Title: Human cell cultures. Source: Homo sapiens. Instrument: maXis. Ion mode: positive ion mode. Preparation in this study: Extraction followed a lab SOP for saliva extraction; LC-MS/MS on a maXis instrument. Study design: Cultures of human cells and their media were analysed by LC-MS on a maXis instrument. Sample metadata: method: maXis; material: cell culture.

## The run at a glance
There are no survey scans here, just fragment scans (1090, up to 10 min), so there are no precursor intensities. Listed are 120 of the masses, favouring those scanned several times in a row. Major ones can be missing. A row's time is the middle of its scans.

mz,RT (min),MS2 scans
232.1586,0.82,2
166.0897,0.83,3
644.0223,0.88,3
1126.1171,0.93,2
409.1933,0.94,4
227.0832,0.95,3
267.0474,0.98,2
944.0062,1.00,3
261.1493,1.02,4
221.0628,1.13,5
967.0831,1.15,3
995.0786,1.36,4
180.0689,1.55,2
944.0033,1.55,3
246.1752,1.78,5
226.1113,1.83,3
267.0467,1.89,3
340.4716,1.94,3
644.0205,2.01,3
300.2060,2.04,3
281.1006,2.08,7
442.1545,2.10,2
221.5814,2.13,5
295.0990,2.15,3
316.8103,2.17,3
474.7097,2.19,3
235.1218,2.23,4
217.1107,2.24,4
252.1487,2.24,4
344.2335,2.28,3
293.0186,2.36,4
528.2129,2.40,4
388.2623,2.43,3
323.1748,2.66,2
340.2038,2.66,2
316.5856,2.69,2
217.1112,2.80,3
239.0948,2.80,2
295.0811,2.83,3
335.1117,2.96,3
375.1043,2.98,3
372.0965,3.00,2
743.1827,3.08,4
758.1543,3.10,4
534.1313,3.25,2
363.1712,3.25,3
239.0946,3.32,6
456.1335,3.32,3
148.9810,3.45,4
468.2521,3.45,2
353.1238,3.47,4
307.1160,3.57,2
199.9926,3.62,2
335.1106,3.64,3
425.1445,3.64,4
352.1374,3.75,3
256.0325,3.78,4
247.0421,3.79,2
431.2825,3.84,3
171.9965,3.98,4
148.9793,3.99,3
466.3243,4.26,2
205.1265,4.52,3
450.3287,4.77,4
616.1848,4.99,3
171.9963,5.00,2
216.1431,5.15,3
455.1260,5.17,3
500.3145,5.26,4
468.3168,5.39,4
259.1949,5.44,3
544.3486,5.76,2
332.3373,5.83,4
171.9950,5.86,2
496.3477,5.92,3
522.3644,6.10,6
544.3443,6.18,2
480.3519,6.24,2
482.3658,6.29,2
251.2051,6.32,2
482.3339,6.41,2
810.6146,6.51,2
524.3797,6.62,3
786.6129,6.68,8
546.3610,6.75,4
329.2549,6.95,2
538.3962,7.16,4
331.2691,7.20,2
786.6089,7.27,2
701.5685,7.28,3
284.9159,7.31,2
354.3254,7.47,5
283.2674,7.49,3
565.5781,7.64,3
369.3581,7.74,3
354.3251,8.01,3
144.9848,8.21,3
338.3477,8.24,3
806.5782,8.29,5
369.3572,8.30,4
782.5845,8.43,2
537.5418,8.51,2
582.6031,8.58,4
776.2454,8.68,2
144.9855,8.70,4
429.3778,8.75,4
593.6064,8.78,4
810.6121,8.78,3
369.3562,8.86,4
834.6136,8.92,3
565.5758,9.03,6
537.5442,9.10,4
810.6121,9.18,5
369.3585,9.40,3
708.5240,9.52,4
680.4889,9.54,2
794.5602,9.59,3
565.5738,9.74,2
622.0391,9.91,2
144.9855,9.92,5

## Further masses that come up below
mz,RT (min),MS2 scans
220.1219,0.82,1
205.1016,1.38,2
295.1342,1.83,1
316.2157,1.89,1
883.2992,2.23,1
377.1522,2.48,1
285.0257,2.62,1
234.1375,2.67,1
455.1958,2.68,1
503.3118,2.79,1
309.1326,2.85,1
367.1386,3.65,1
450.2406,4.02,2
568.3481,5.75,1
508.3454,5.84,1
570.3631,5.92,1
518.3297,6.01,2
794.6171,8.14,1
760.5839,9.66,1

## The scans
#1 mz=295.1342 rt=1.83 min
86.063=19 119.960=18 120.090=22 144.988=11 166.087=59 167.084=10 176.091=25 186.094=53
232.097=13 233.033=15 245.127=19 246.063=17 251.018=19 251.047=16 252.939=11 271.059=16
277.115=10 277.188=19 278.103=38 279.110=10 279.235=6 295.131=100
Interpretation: [M+H]+ of C14H18N2O5; best candidate, uncertain: Glutamylphenylalanine, NC(CCC(=O)NC(Cc1ccccc1)C(=O)O)C(=O)O. Class: Carboxylic acids and derivatives. A better scan would help confirm this.
Possible structures for C14H18N2O5 [M+H]+ (probability):
  Glutamylphenylalanine, NC(CCC(=O)NC(Cc1ccccc1)C(=O)O)C(=O)O: 0.56
  something else: 0.44
Fragment ions:
  144.988 C3HN2O5+
  166.087 C9H12NO2+
  176.091 C7H14NO4+
  186.094 C12H12NO+
  232.097 C13H14NO3+ (loss of CH5NO2)
  278.103 C14H16NO5+ (loss of NH3)
  295.131 precursor

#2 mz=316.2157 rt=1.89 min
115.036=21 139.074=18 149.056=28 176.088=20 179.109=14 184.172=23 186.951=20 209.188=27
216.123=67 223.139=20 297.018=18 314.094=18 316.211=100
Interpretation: [M+H]+ of C16H29NO5; best candidate, uncertain: COC(=O)CCC(=O)OCCN1C(C)(C)CC(O)CC1(C)C.

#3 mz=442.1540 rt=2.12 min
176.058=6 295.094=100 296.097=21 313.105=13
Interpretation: C19H19N7O6, seen as [M+H]+; assigned to folic acid, Nc1nc(=O)c2nc(CNc3ccc(C(=O)NC(CCC(=O)O)C(=O)O)cc3)cnc2[nH]1.
Possible structures for C19H19N7O6 [M+H]+ (probability):
  folic acid, Nc1nc(=O)c2nc(CNc3ccc(C(=O)NC(CCC(=O)O)C(=O)O)cc3)cnc2[nH]1: 0.97
  something else: 0.03
Fragment ions:
  313.105 C14H13N6O3+

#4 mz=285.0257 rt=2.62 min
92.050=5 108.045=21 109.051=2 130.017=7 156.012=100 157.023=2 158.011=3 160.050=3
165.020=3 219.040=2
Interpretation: [M+H]+ of C10H9ClN4O2S, probably Sulfachloropyridazine, Nc1ccc(S(=O)(=O)Nc2ccc(Cl)nn2)cc1. Class: Benzene and substituted derivatives.
Possible structures for C10H9ClN4O2S [M+H]+ (probability):
  Sulfachloropyridazine, Nc1ccc(S(=O)(=O)Nc2ccc(Cl)nn2)cc1: 0.90
  Sulfaclozine, Nc1ccc(S(=O)(=O)Nc2cncc(Cl)n2)cc1: 0.04
  something else: 0.06
Fragment ions:
  92.050 C6H6N+
  108.045 C6H6NO+
  130.017 C4H5ClN3+
  156.012 C6H6NO2S+

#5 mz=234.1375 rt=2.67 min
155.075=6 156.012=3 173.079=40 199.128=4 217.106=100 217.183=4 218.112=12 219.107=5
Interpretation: [M+NH4]+ of C10H16O5; best candidate, uncertain: Lactone G (AA-DEG), O=C1CCCCC(=O)OCCOCCO1. A better scan would help confirm this.
Possible structures for C10H16O5 [M+NH4]+ (probability):
  Lactone G (AA-DEG), O=C1CCCCC(=O)OCCOCCO1: 0.53
  6-(2-ethenoxyethoxy)-6-oxohexanoic acid, C=COCCOC(=O)CCCCC(=O)O: 0.03
  something else: 0.44
Fragment ions:
  217.106 C10H17O5+ (loss of NH3)

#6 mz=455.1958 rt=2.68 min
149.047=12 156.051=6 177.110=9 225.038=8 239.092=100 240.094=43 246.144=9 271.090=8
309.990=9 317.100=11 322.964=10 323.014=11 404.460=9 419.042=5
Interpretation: Appears at about the same time as scan 5, and the two masses fit one molecule, C10H16O5, as [M+NH4]+ there and [2M+Na]+ here. [2M+Na]+ of C10H16O5, probably Lactone G (AA-DEG), O=C1CCCCC(=O)OCCOCCO1. Another ion of the same compound would help confirm this.
Fragment ions:
  317.100 C17H17O6+

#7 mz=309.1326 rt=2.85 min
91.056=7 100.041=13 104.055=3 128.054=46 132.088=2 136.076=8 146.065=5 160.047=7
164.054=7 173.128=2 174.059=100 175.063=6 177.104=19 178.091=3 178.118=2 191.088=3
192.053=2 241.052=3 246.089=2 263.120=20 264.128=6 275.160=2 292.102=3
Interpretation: [M+H]+ of C15H20N2O3S, probably benzylpenilloic acid, CC1(C)SC(CNC(=O)Cc2ccccc2)NC1C(=O)O.
Possible structures for C15H20N2O3S [M+H]+ (probability):
  benzylpenilloic acid, CC1(C)SC(CNC(=O)Cc2ccccc2)NC1C(=O)O: 0.78
  something else: 0.22
Fragment ions:
  91.056 C4H11S+
  100.041 C4H6NO2+
  128.054 C6H10NS+
  136.076 C8H10NO+
  146.065 C6H12NOS+
  164.054 C9H10NS+
  174.059 C7H12NO2S+
  177.104 C10H13N2O+
  263.120 C14H19N2OS+ (loss of CH2O2)

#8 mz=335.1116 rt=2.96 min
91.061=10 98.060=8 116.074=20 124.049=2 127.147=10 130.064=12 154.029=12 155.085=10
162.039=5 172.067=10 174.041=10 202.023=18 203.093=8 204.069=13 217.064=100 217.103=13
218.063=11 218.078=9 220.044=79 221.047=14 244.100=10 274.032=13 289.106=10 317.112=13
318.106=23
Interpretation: [M+H]+ of C16H18N2O4S; probably Penicillin G, CC1(C)SC2C(NC(=O)Cc3ccccc3)C(=O)N2C1C(=O)O or a near isomer. A better scan would help confirm this.
Fragment ions:
  98.060 C5H8NO+
  155.085 C12H11+
  162.039 C9H8NS+
  204.069 C8H14NO3S+
  217.064 C8H13N2O3S+
  220.044 C11H10NO2S+

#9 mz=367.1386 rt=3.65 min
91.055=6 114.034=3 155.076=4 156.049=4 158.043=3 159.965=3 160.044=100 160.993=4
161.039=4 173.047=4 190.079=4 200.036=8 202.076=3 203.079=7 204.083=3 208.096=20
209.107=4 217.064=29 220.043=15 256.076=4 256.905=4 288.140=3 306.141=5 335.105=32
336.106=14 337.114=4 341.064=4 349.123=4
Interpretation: [M+H]+ of C17H22N2O5S; best candidate, uncertain: COC(=O)C(NC(=O)Cc1ccccc1)C1NC(C(=O)O)C(C)(C)S1.
Possible structures for C17H22N2O5S [M+H]+ (probability):
  COC(=O)C(NC(=O)Cc1ccccc1)C1NC(C(=O)O)C(C)(C)S1: 0.69
  something else: 0.31
Fragment ions:
  91.055 C7H7+
  160.044 C6H10NO2S+
  200.036 C11H6NO3+
  208.096 C11H14NO3+
  209.107 C14H13N2+
  220.043 C11H10NO2S+
  335.105 C16H19N2O4S+ (loss of CH4O)

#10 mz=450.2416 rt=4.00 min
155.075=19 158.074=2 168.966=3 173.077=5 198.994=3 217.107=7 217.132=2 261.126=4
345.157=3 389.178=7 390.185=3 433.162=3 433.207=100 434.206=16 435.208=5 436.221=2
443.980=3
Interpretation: [M+NH4]+ of C20H32O10, probably 1,4,7,14,17,20-hexaoxacyclohexacosane-8,13,21,26-tetrone, O=C1CCCCC(=O)OCCOCCOC(=O)CCCCC(=O)OCCOCCO1. Class: Carboxylic acids and derivatives.
Possible structures for C20H32O10 [M+NH4]+ (probability):
  1,4,7,14,17,20-hexaoxacyclohexacosane-8,13,21,26-tetrone, O=C1CCCCC(=O)OCCOCCOC(=O)CCCCC(=O)OCCOCCO1: 0.71
  something else: 0.29
Fragment ions:
  217.107 C10H17O5+
  389.178 C18H29O9+ (loss of C2H7NO)
  433.207 C20H33O10+ (loss of NH3)
  434.206 C19H32NO10+ (loss of CH4)

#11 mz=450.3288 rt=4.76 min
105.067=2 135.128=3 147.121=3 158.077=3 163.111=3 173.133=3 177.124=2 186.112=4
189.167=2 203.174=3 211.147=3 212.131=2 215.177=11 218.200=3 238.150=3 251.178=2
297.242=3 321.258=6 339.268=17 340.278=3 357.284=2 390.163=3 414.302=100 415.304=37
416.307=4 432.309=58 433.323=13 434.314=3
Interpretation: Glycoursodeoxycholic acid, CC(CCC(=O)NCC(=O)O)C1CCC2C3C(O)CC4CC(O)CCC4(C)C3CCC12C or a close isomer (C26H43NO5, [M+H]+). Class: Steroids and steroid derivatives.
Fragment ions:
  321.258 C24H33+
  339.268 C24H35O+
  414.302 C26H40NO3+ (loss of 2 H2O)
  432.309 C26H42NO4+ (loss of H2O)

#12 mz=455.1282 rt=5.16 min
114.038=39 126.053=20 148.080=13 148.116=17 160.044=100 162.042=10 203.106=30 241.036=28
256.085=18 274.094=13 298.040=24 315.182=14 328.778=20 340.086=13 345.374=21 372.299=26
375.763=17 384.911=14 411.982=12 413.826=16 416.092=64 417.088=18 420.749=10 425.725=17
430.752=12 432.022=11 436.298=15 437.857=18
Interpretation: [M+H]+ of C23H22N2O6S; probably Carfecillin, CC1(C)SC2C(NC(=O)C(C(=O)Oc3ccccc3)c3ccccc3)C(=O)N2C1C(=O)O or a near isomer.

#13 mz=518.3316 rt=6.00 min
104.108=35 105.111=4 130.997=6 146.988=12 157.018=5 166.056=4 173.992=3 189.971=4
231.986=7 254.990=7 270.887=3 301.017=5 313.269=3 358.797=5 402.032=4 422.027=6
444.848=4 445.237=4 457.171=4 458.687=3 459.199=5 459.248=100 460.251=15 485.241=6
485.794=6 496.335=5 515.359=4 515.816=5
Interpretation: Probably LPC 16:0, C24H50NO7P, as [M+Na]+. A better scan would help confirm this.
Fragment ions:
  104.108 C5H14NO+
  459.248 C21H41NaO7P+ (loss of C3H9N)

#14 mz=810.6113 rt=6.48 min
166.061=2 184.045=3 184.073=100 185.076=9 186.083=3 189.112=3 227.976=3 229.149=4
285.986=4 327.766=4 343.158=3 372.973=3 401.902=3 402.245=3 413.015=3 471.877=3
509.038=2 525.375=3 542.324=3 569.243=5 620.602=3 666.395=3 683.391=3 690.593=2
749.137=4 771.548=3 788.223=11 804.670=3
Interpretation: Lipid: PC 38:4 (C46H84NO8P, [M+H]+).
Fragment ions:
  184.073 C5H15NO4P+

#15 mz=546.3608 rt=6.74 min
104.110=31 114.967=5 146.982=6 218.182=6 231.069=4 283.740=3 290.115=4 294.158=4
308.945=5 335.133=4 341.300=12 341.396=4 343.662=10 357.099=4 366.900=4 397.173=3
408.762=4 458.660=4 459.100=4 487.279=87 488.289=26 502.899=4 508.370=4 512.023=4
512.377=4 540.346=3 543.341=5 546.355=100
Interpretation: Tentatively the lipid LPC 18:0 (C26H54NO7P, [M+Na]+).
Fragment ions:
  146.982 C2H5NaO4P+
  487.279 C23H45NaO7P+ (loss of C3H9N)
  546.355 precursor

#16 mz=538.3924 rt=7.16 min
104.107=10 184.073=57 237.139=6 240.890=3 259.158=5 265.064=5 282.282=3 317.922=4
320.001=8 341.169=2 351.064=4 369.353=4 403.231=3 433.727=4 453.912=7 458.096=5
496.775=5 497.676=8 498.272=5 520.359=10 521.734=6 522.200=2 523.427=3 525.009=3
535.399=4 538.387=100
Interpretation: Fragments are those of a lysophosphatidylcholine. Mass fits LPC 19:0, C27H56NO7P, as [M+H]+.
Fragment ions:
  104.107 C5H14NO+
  184.073 C5H15NO4P+
  282.282 C18H36NO+
  538.387 precursor

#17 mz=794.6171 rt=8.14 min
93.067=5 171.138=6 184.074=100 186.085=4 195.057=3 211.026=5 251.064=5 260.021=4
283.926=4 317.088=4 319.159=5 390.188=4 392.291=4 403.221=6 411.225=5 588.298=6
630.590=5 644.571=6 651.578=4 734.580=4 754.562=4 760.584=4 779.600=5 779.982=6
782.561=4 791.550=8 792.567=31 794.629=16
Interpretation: Tentatively the lipid PC O-38:5 (C46H84NO7P, [M+H]+). A better scan would help confirm this.
Fragment ions:
  171.138 C10H19O2+
  184.074 C5H15NO4P+
  734.580 C44H81NO5P+ (loss of C2H4O2)

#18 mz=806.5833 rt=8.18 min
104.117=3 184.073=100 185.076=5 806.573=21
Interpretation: Lipid PC 38:6 (C46H80NO8P, [M+H]+); chains and positions are not fixed.
Fragment ions:
  184.073 C5H15NO4P+
  806.573 precursor

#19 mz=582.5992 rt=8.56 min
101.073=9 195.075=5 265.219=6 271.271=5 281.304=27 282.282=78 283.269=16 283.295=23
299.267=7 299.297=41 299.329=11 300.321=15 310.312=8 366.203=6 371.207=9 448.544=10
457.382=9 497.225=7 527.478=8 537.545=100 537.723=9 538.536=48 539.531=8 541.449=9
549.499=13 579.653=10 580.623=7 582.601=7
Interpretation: [M+NH4]+ of C36H72N2O2; a weak lead is N-[2-(hexadecanoylamino)ethyl]octadecanamide, CCCCCCCCCCCCCCCCCC(=O)NCCNC(=O)CCCCCCCCCCCCCCC or something close to it. A better scan would help confirm this.
Fragment ions:
  101.073 C4H9N2O+
  265.219 C17H29O2+
  282.282 C18H36NO+
  299.297 C19H39O2+
  310.312 C20H40NO+
  538.536 C33H68N3O2+ (loss of C3H8)
  582.601 precursor

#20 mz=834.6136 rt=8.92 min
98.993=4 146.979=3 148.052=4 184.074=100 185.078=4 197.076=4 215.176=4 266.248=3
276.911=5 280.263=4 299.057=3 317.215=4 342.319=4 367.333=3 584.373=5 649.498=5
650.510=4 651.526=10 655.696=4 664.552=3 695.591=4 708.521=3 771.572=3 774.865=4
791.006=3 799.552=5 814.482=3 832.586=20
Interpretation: Tentatively the lipid PC 40:6 (C48H84NO8P, [M+H]+). A better scan would help confirm this.
Fragment ions:
  184.074 C5H15NO4P+
  342.319 C24H40N+
  584.373 C31H55NO7P+
  649.498 C39H70O5P+

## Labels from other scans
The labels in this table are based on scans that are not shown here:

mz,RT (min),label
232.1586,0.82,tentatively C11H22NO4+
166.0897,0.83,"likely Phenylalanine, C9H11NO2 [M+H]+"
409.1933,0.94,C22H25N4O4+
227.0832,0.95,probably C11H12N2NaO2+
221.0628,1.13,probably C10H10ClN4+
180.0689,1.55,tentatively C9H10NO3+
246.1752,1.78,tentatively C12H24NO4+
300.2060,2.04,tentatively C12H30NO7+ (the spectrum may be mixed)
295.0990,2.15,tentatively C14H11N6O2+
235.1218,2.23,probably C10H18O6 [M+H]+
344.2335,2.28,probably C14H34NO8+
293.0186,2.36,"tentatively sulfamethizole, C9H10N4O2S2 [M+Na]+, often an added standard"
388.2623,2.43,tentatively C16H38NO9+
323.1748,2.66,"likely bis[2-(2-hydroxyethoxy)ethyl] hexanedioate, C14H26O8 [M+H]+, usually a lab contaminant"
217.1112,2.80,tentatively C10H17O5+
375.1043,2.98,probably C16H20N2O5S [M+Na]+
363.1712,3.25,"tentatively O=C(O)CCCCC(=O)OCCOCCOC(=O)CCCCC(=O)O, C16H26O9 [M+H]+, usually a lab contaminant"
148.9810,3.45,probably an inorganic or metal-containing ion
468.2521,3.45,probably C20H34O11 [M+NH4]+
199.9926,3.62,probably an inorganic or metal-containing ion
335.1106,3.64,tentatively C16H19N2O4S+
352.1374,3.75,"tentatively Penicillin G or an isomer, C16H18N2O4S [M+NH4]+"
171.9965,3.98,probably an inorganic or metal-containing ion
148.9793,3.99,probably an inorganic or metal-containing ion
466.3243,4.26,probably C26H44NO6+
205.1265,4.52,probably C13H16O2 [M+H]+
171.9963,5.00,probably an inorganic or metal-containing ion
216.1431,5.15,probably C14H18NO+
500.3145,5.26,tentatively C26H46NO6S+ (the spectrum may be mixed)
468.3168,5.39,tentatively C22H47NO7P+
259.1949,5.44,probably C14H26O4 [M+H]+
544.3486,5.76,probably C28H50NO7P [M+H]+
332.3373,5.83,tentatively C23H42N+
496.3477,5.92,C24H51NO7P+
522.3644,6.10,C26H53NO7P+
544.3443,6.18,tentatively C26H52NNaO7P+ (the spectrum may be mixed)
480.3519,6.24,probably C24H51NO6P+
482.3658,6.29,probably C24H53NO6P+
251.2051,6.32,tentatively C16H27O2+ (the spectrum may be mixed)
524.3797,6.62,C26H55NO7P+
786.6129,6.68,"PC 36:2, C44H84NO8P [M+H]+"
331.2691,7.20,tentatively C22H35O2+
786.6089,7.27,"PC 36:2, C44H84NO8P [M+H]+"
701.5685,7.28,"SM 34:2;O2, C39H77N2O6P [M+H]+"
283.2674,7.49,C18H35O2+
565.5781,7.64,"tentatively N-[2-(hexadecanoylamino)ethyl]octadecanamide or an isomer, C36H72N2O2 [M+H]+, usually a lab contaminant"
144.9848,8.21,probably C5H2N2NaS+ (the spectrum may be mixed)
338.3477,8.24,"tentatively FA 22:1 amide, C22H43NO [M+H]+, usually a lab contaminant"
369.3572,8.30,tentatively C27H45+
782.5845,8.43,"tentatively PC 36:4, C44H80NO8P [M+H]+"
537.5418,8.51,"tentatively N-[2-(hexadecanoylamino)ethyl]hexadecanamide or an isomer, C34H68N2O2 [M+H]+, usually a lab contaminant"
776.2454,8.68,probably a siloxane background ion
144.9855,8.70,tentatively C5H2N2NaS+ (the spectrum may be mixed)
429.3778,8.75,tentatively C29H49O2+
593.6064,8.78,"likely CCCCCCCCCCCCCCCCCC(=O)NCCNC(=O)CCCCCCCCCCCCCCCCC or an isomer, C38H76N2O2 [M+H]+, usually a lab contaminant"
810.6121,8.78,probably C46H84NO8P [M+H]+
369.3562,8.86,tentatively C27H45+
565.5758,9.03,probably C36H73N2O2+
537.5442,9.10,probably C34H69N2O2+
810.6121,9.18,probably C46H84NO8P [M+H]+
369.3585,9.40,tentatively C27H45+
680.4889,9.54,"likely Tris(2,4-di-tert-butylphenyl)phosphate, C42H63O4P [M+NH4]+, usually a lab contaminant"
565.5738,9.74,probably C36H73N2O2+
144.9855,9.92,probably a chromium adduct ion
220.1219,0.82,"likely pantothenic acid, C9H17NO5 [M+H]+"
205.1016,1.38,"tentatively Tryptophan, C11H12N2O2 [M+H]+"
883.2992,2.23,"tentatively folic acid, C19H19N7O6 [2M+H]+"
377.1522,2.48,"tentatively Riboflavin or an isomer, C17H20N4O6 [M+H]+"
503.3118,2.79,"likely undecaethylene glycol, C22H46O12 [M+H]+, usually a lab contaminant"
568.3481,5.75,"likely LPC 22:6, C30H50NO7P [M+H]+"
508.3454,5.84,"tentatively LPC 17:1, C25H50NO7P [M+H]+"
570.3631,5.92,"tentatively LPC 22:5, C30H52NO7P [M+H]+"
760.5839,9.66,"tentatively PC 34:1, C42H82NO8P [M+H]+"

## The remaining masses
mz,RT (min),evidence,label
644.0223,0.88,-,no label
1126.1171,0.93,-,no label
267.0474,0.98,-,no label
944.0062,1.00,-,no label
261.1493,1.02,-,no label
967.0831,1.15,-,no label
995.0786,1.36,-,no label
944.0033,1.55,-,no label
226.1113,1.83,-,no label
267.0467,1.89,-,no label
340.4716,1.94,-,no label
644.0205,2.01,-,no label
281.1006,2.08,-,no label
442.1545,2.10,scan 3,"folic acid, C19H19N7O6 [M+H]+"
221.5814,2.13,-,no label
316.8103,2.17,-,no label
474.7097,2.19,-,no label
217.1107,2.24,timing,probably [M+H-H2O]+ of the molecule that gives 235.1218 (C10H18O6)
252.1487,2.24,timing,probably [M+NH4]+ of the molecule that gives 235.1218 (C10H18O6)
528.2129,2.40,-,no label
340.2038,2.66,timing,"probably [M+NH4]+ of the molecule that gives 323.1748 (likely bis[2-(2-hydroxyethoxy)ethyl] hexanedioate), usually a lab contaminant"
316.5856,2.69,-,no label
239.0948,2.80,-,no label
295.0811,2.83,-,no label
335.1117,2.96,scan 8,"likely Penicillin G or an isomer, C16H18N2O4S [M+H]+"
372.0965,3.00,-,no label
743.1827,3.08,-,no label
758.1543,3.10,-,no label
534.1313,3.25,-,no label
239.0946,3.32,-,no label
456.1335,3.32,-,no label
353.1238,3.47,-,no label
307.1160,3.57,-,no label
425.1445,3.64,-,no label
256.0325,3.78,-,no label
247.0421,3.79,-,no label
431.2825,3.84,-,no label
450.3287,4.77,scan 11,"Glycoursodeoxycholic acid or an isomer, C26H43NO5 [M+H]+"
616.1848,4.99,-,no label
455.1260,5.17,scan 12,"likely Carfecillin or an isomer, C23H22N2O6S [M+H]+"
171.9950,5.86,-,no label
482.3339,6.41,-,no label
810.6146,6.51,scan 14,"PC 38:4, C46H84NO8P [M+H]+"
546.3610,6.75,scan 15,"tentatively LPC 18:0, C26H54NO7P [M+Na]+"
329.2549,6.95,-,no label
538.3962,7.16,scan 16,"LPC 19:0, C27H56NO7P [M+H]+"
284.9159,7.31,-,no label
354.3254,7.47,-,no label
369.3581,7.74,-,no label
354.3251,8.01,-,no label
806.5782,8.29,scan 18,"PC 38:6, C46H80NO8P [M+H]+"
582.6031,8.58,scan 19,"tentatively N-[2-(hexadecanoylamino)ethyl]octadecanamide or an isomer, C36H72N2O2 [M+NH4]+, usually a lab contaminant"
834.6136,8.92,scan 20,"tentatively PC 40:6, C48H84NO8P [M+H]+"
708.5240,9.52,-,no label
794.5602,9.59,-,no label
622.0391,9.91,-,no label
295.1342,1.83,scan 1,"tentatively Glutamylphenylalanine, C14H18N2O5 [M+H]+"
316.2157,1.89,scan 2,"tentatively COC(=O)CCC(=O)OCCN1C(C)(C)CC(O)CC1(C)C, C16H29NO5 [M+H]+, usually a lab contaminant"
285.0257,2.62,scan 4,"likely Sulfachloropyridazine, C10H9ClN4O2S [M+H]+, often an added standard"
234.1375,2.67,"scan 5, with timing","probably [M+NH4]+ of the molecule that gives 455.1958 (likely Lactone G (AA-DEG)), usually a lab contaminant"
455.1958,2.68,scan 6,"likely Lactone G (AA-DEG), C10H16O5 [2M+Na]+, usually a lab contaminant"
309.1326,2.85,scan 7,"likely benzylpenilloic acid, C15H20N2O3S [M+H]+"
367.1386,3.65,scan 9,"tentatively COC(=O)C(NC(=O)Cc1ccccc1)C1NC(C(=O)O)C(C)(C)S1, C17H22N2O5S [M+H]+"
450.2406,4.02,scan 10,"likely 1,4,7,14,17,20-hexaoxacyclohexacosane-8,13,21,26-tetrone, C20H32O10 [M+NH4]+, usually a lab contaminant"
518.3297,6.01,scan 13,"likely LPC 16:0, C24H50NO7P [M+Na]+"
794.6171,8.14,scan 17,"tentatively PC O-38:5, C46H84NO7P [M+H]+"

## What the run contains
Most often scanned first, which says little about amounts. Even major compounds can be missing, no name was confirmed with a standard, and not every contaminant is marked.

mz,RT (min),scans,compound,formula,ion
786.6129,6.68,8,PC 36:2,C44H84NO8P,[M+H]+
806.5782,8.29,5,PC 38:6,C46H80NO8P,[M+H]+
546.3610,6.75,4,tentatively LPC 18:0,C26H54NO7P,[M+Na]+
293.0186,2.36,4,"tentatively sulfamethizole, often an added standard",C9H10N4O2S2,[M+Na]+
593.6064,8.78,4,"likely CCCCCCCCCCCCCCCCCC(=O)NCCNC(=O)CCCCCCCCCCCCCCCCC or an isomer, usually a lab contaminant",C38H76N2O2,[M+H]+
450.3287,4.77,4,Glycoursodeoxycholic acid or an isomer,C26H43NO5,[M+H]+
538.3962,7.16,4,LPC 19:0,C27H56NO7P,[M+H]+
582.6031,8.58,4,"tentatively N-[2-(hexadecanoylamino)ethyl]octadecanamide or an isomer, usually a lab contaminant",C36H72N2O2,[M+NH4]+
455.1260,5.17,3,likely Carfecillin or an isomer,C23H22N2O6S,[M+H]+
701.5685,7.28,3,SM 34:2;O2,C39H77N2O6P,[M+H]+
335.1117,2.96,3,likely Penicillin G or an isomer,C16H18N2O4S,[M+H]+
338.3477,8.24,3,"tentatively FA 22:1 amide, usually a lab contaminant",C22H43NO,[M+H]+
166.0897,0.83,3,likely Phenylalanine,C9H11NO2,[M+H]+
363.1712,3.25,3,"tentatively O=C(O)CCCCC(=O)OCCOCCOC(=O)CCCCC(=O)O, usually a lab contaminant",C16H26O9,[M+H]+
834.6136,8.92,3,tentatively PC 40:6,C48H84NO8P,[M+H]+
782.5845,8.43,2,tentatively PC 36:4,C44H80NO8P,[M+H]+
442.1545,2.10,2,folic acid,C19H19N7O6,[M+H]+
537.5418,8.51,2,"tentatively N-[2-(hexadecanoylamino)ethyl]hexadecanamide or an isomer, usually a lab contaminant",C34H68N2O2,[M+H]+
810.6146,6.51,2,PC 38:4,C46H84NO8P,[M+H]+
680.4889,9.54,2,"likely Tris(2,4-di-tert-butylphenyl)phosphate, usually a lab contaminant",C42H63O4P,[M+NH4]+
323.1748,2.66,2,"likely bis[2-(2-hydroxyethoxy)ethyl] hexanedioate, usually a lab contaminant",C14H26O8,[M+H]+
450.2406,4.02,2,"likely 1,4,7,14,17,20-hexaoxacyclohexacosane-8,13,21,26-tetrone, usually a lab contaminant",C20H32O10,[M+NH4]+
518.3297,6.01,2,likely LPC 16:0,C24H50NO7P,[M+Na]+
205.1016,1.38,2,tentatively Tryptophan,C11H12N2O2,[M+H]+
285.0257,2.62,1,"likely Sulfachloropyridazine, often an added standard",C10H9ClN4O2S,[M+H]+
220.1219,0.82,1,likely pantothenic acid,C9H17NO5,[M+H]+
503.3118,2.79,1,"likely undecaethylene glycol, usually a lab contaminant",C22H46O12,[M+H]+
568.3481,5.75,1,likely LPC 22:6,C30H50NO7P,[M+H]+
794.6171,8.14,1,tentatively PC O-38:5,C46H84NO7P,[M+H]+
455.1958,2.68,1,"likely Lactone G (AA-DEG), usually a lab contaminant",C10H16O5,[2M+Na]+
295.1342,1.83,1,tentatively Glutamylphenylalanine,C14H18N2O5,[M+H]+
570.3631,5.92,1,tentatively LPC 22:5,C30H52NO7P,[M+H]+
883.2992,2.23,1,tentatively folic acid,C19H19N7O6,[2M+H]+
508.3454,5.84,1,tentatively LPC 17:1,C25H50NO7P,[M+H]+
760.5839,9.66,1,tentatively PC 34:1,C42H82NO8P,[M+H]+
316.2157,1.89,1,"tentatively COC(=O)CCC(=O)OCCN1C(C)(C)CC(O)CC1(C)C, usually a lab contaminant",C16H29NO5,[M+H]+
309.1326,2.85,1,likely benzylpenilloic acid,C15H20N2O3S,[M+H]+
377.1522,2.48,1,tentatively Riboflavin or an isomer,C17H20N4O6,[M+H]+
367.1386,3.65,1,tentatively COC(=O)C(NC(=O)Cc1ccccc1)C1NC(C(=O)O)C(C)(C)S1,C17H22N2O5S,[M+H]+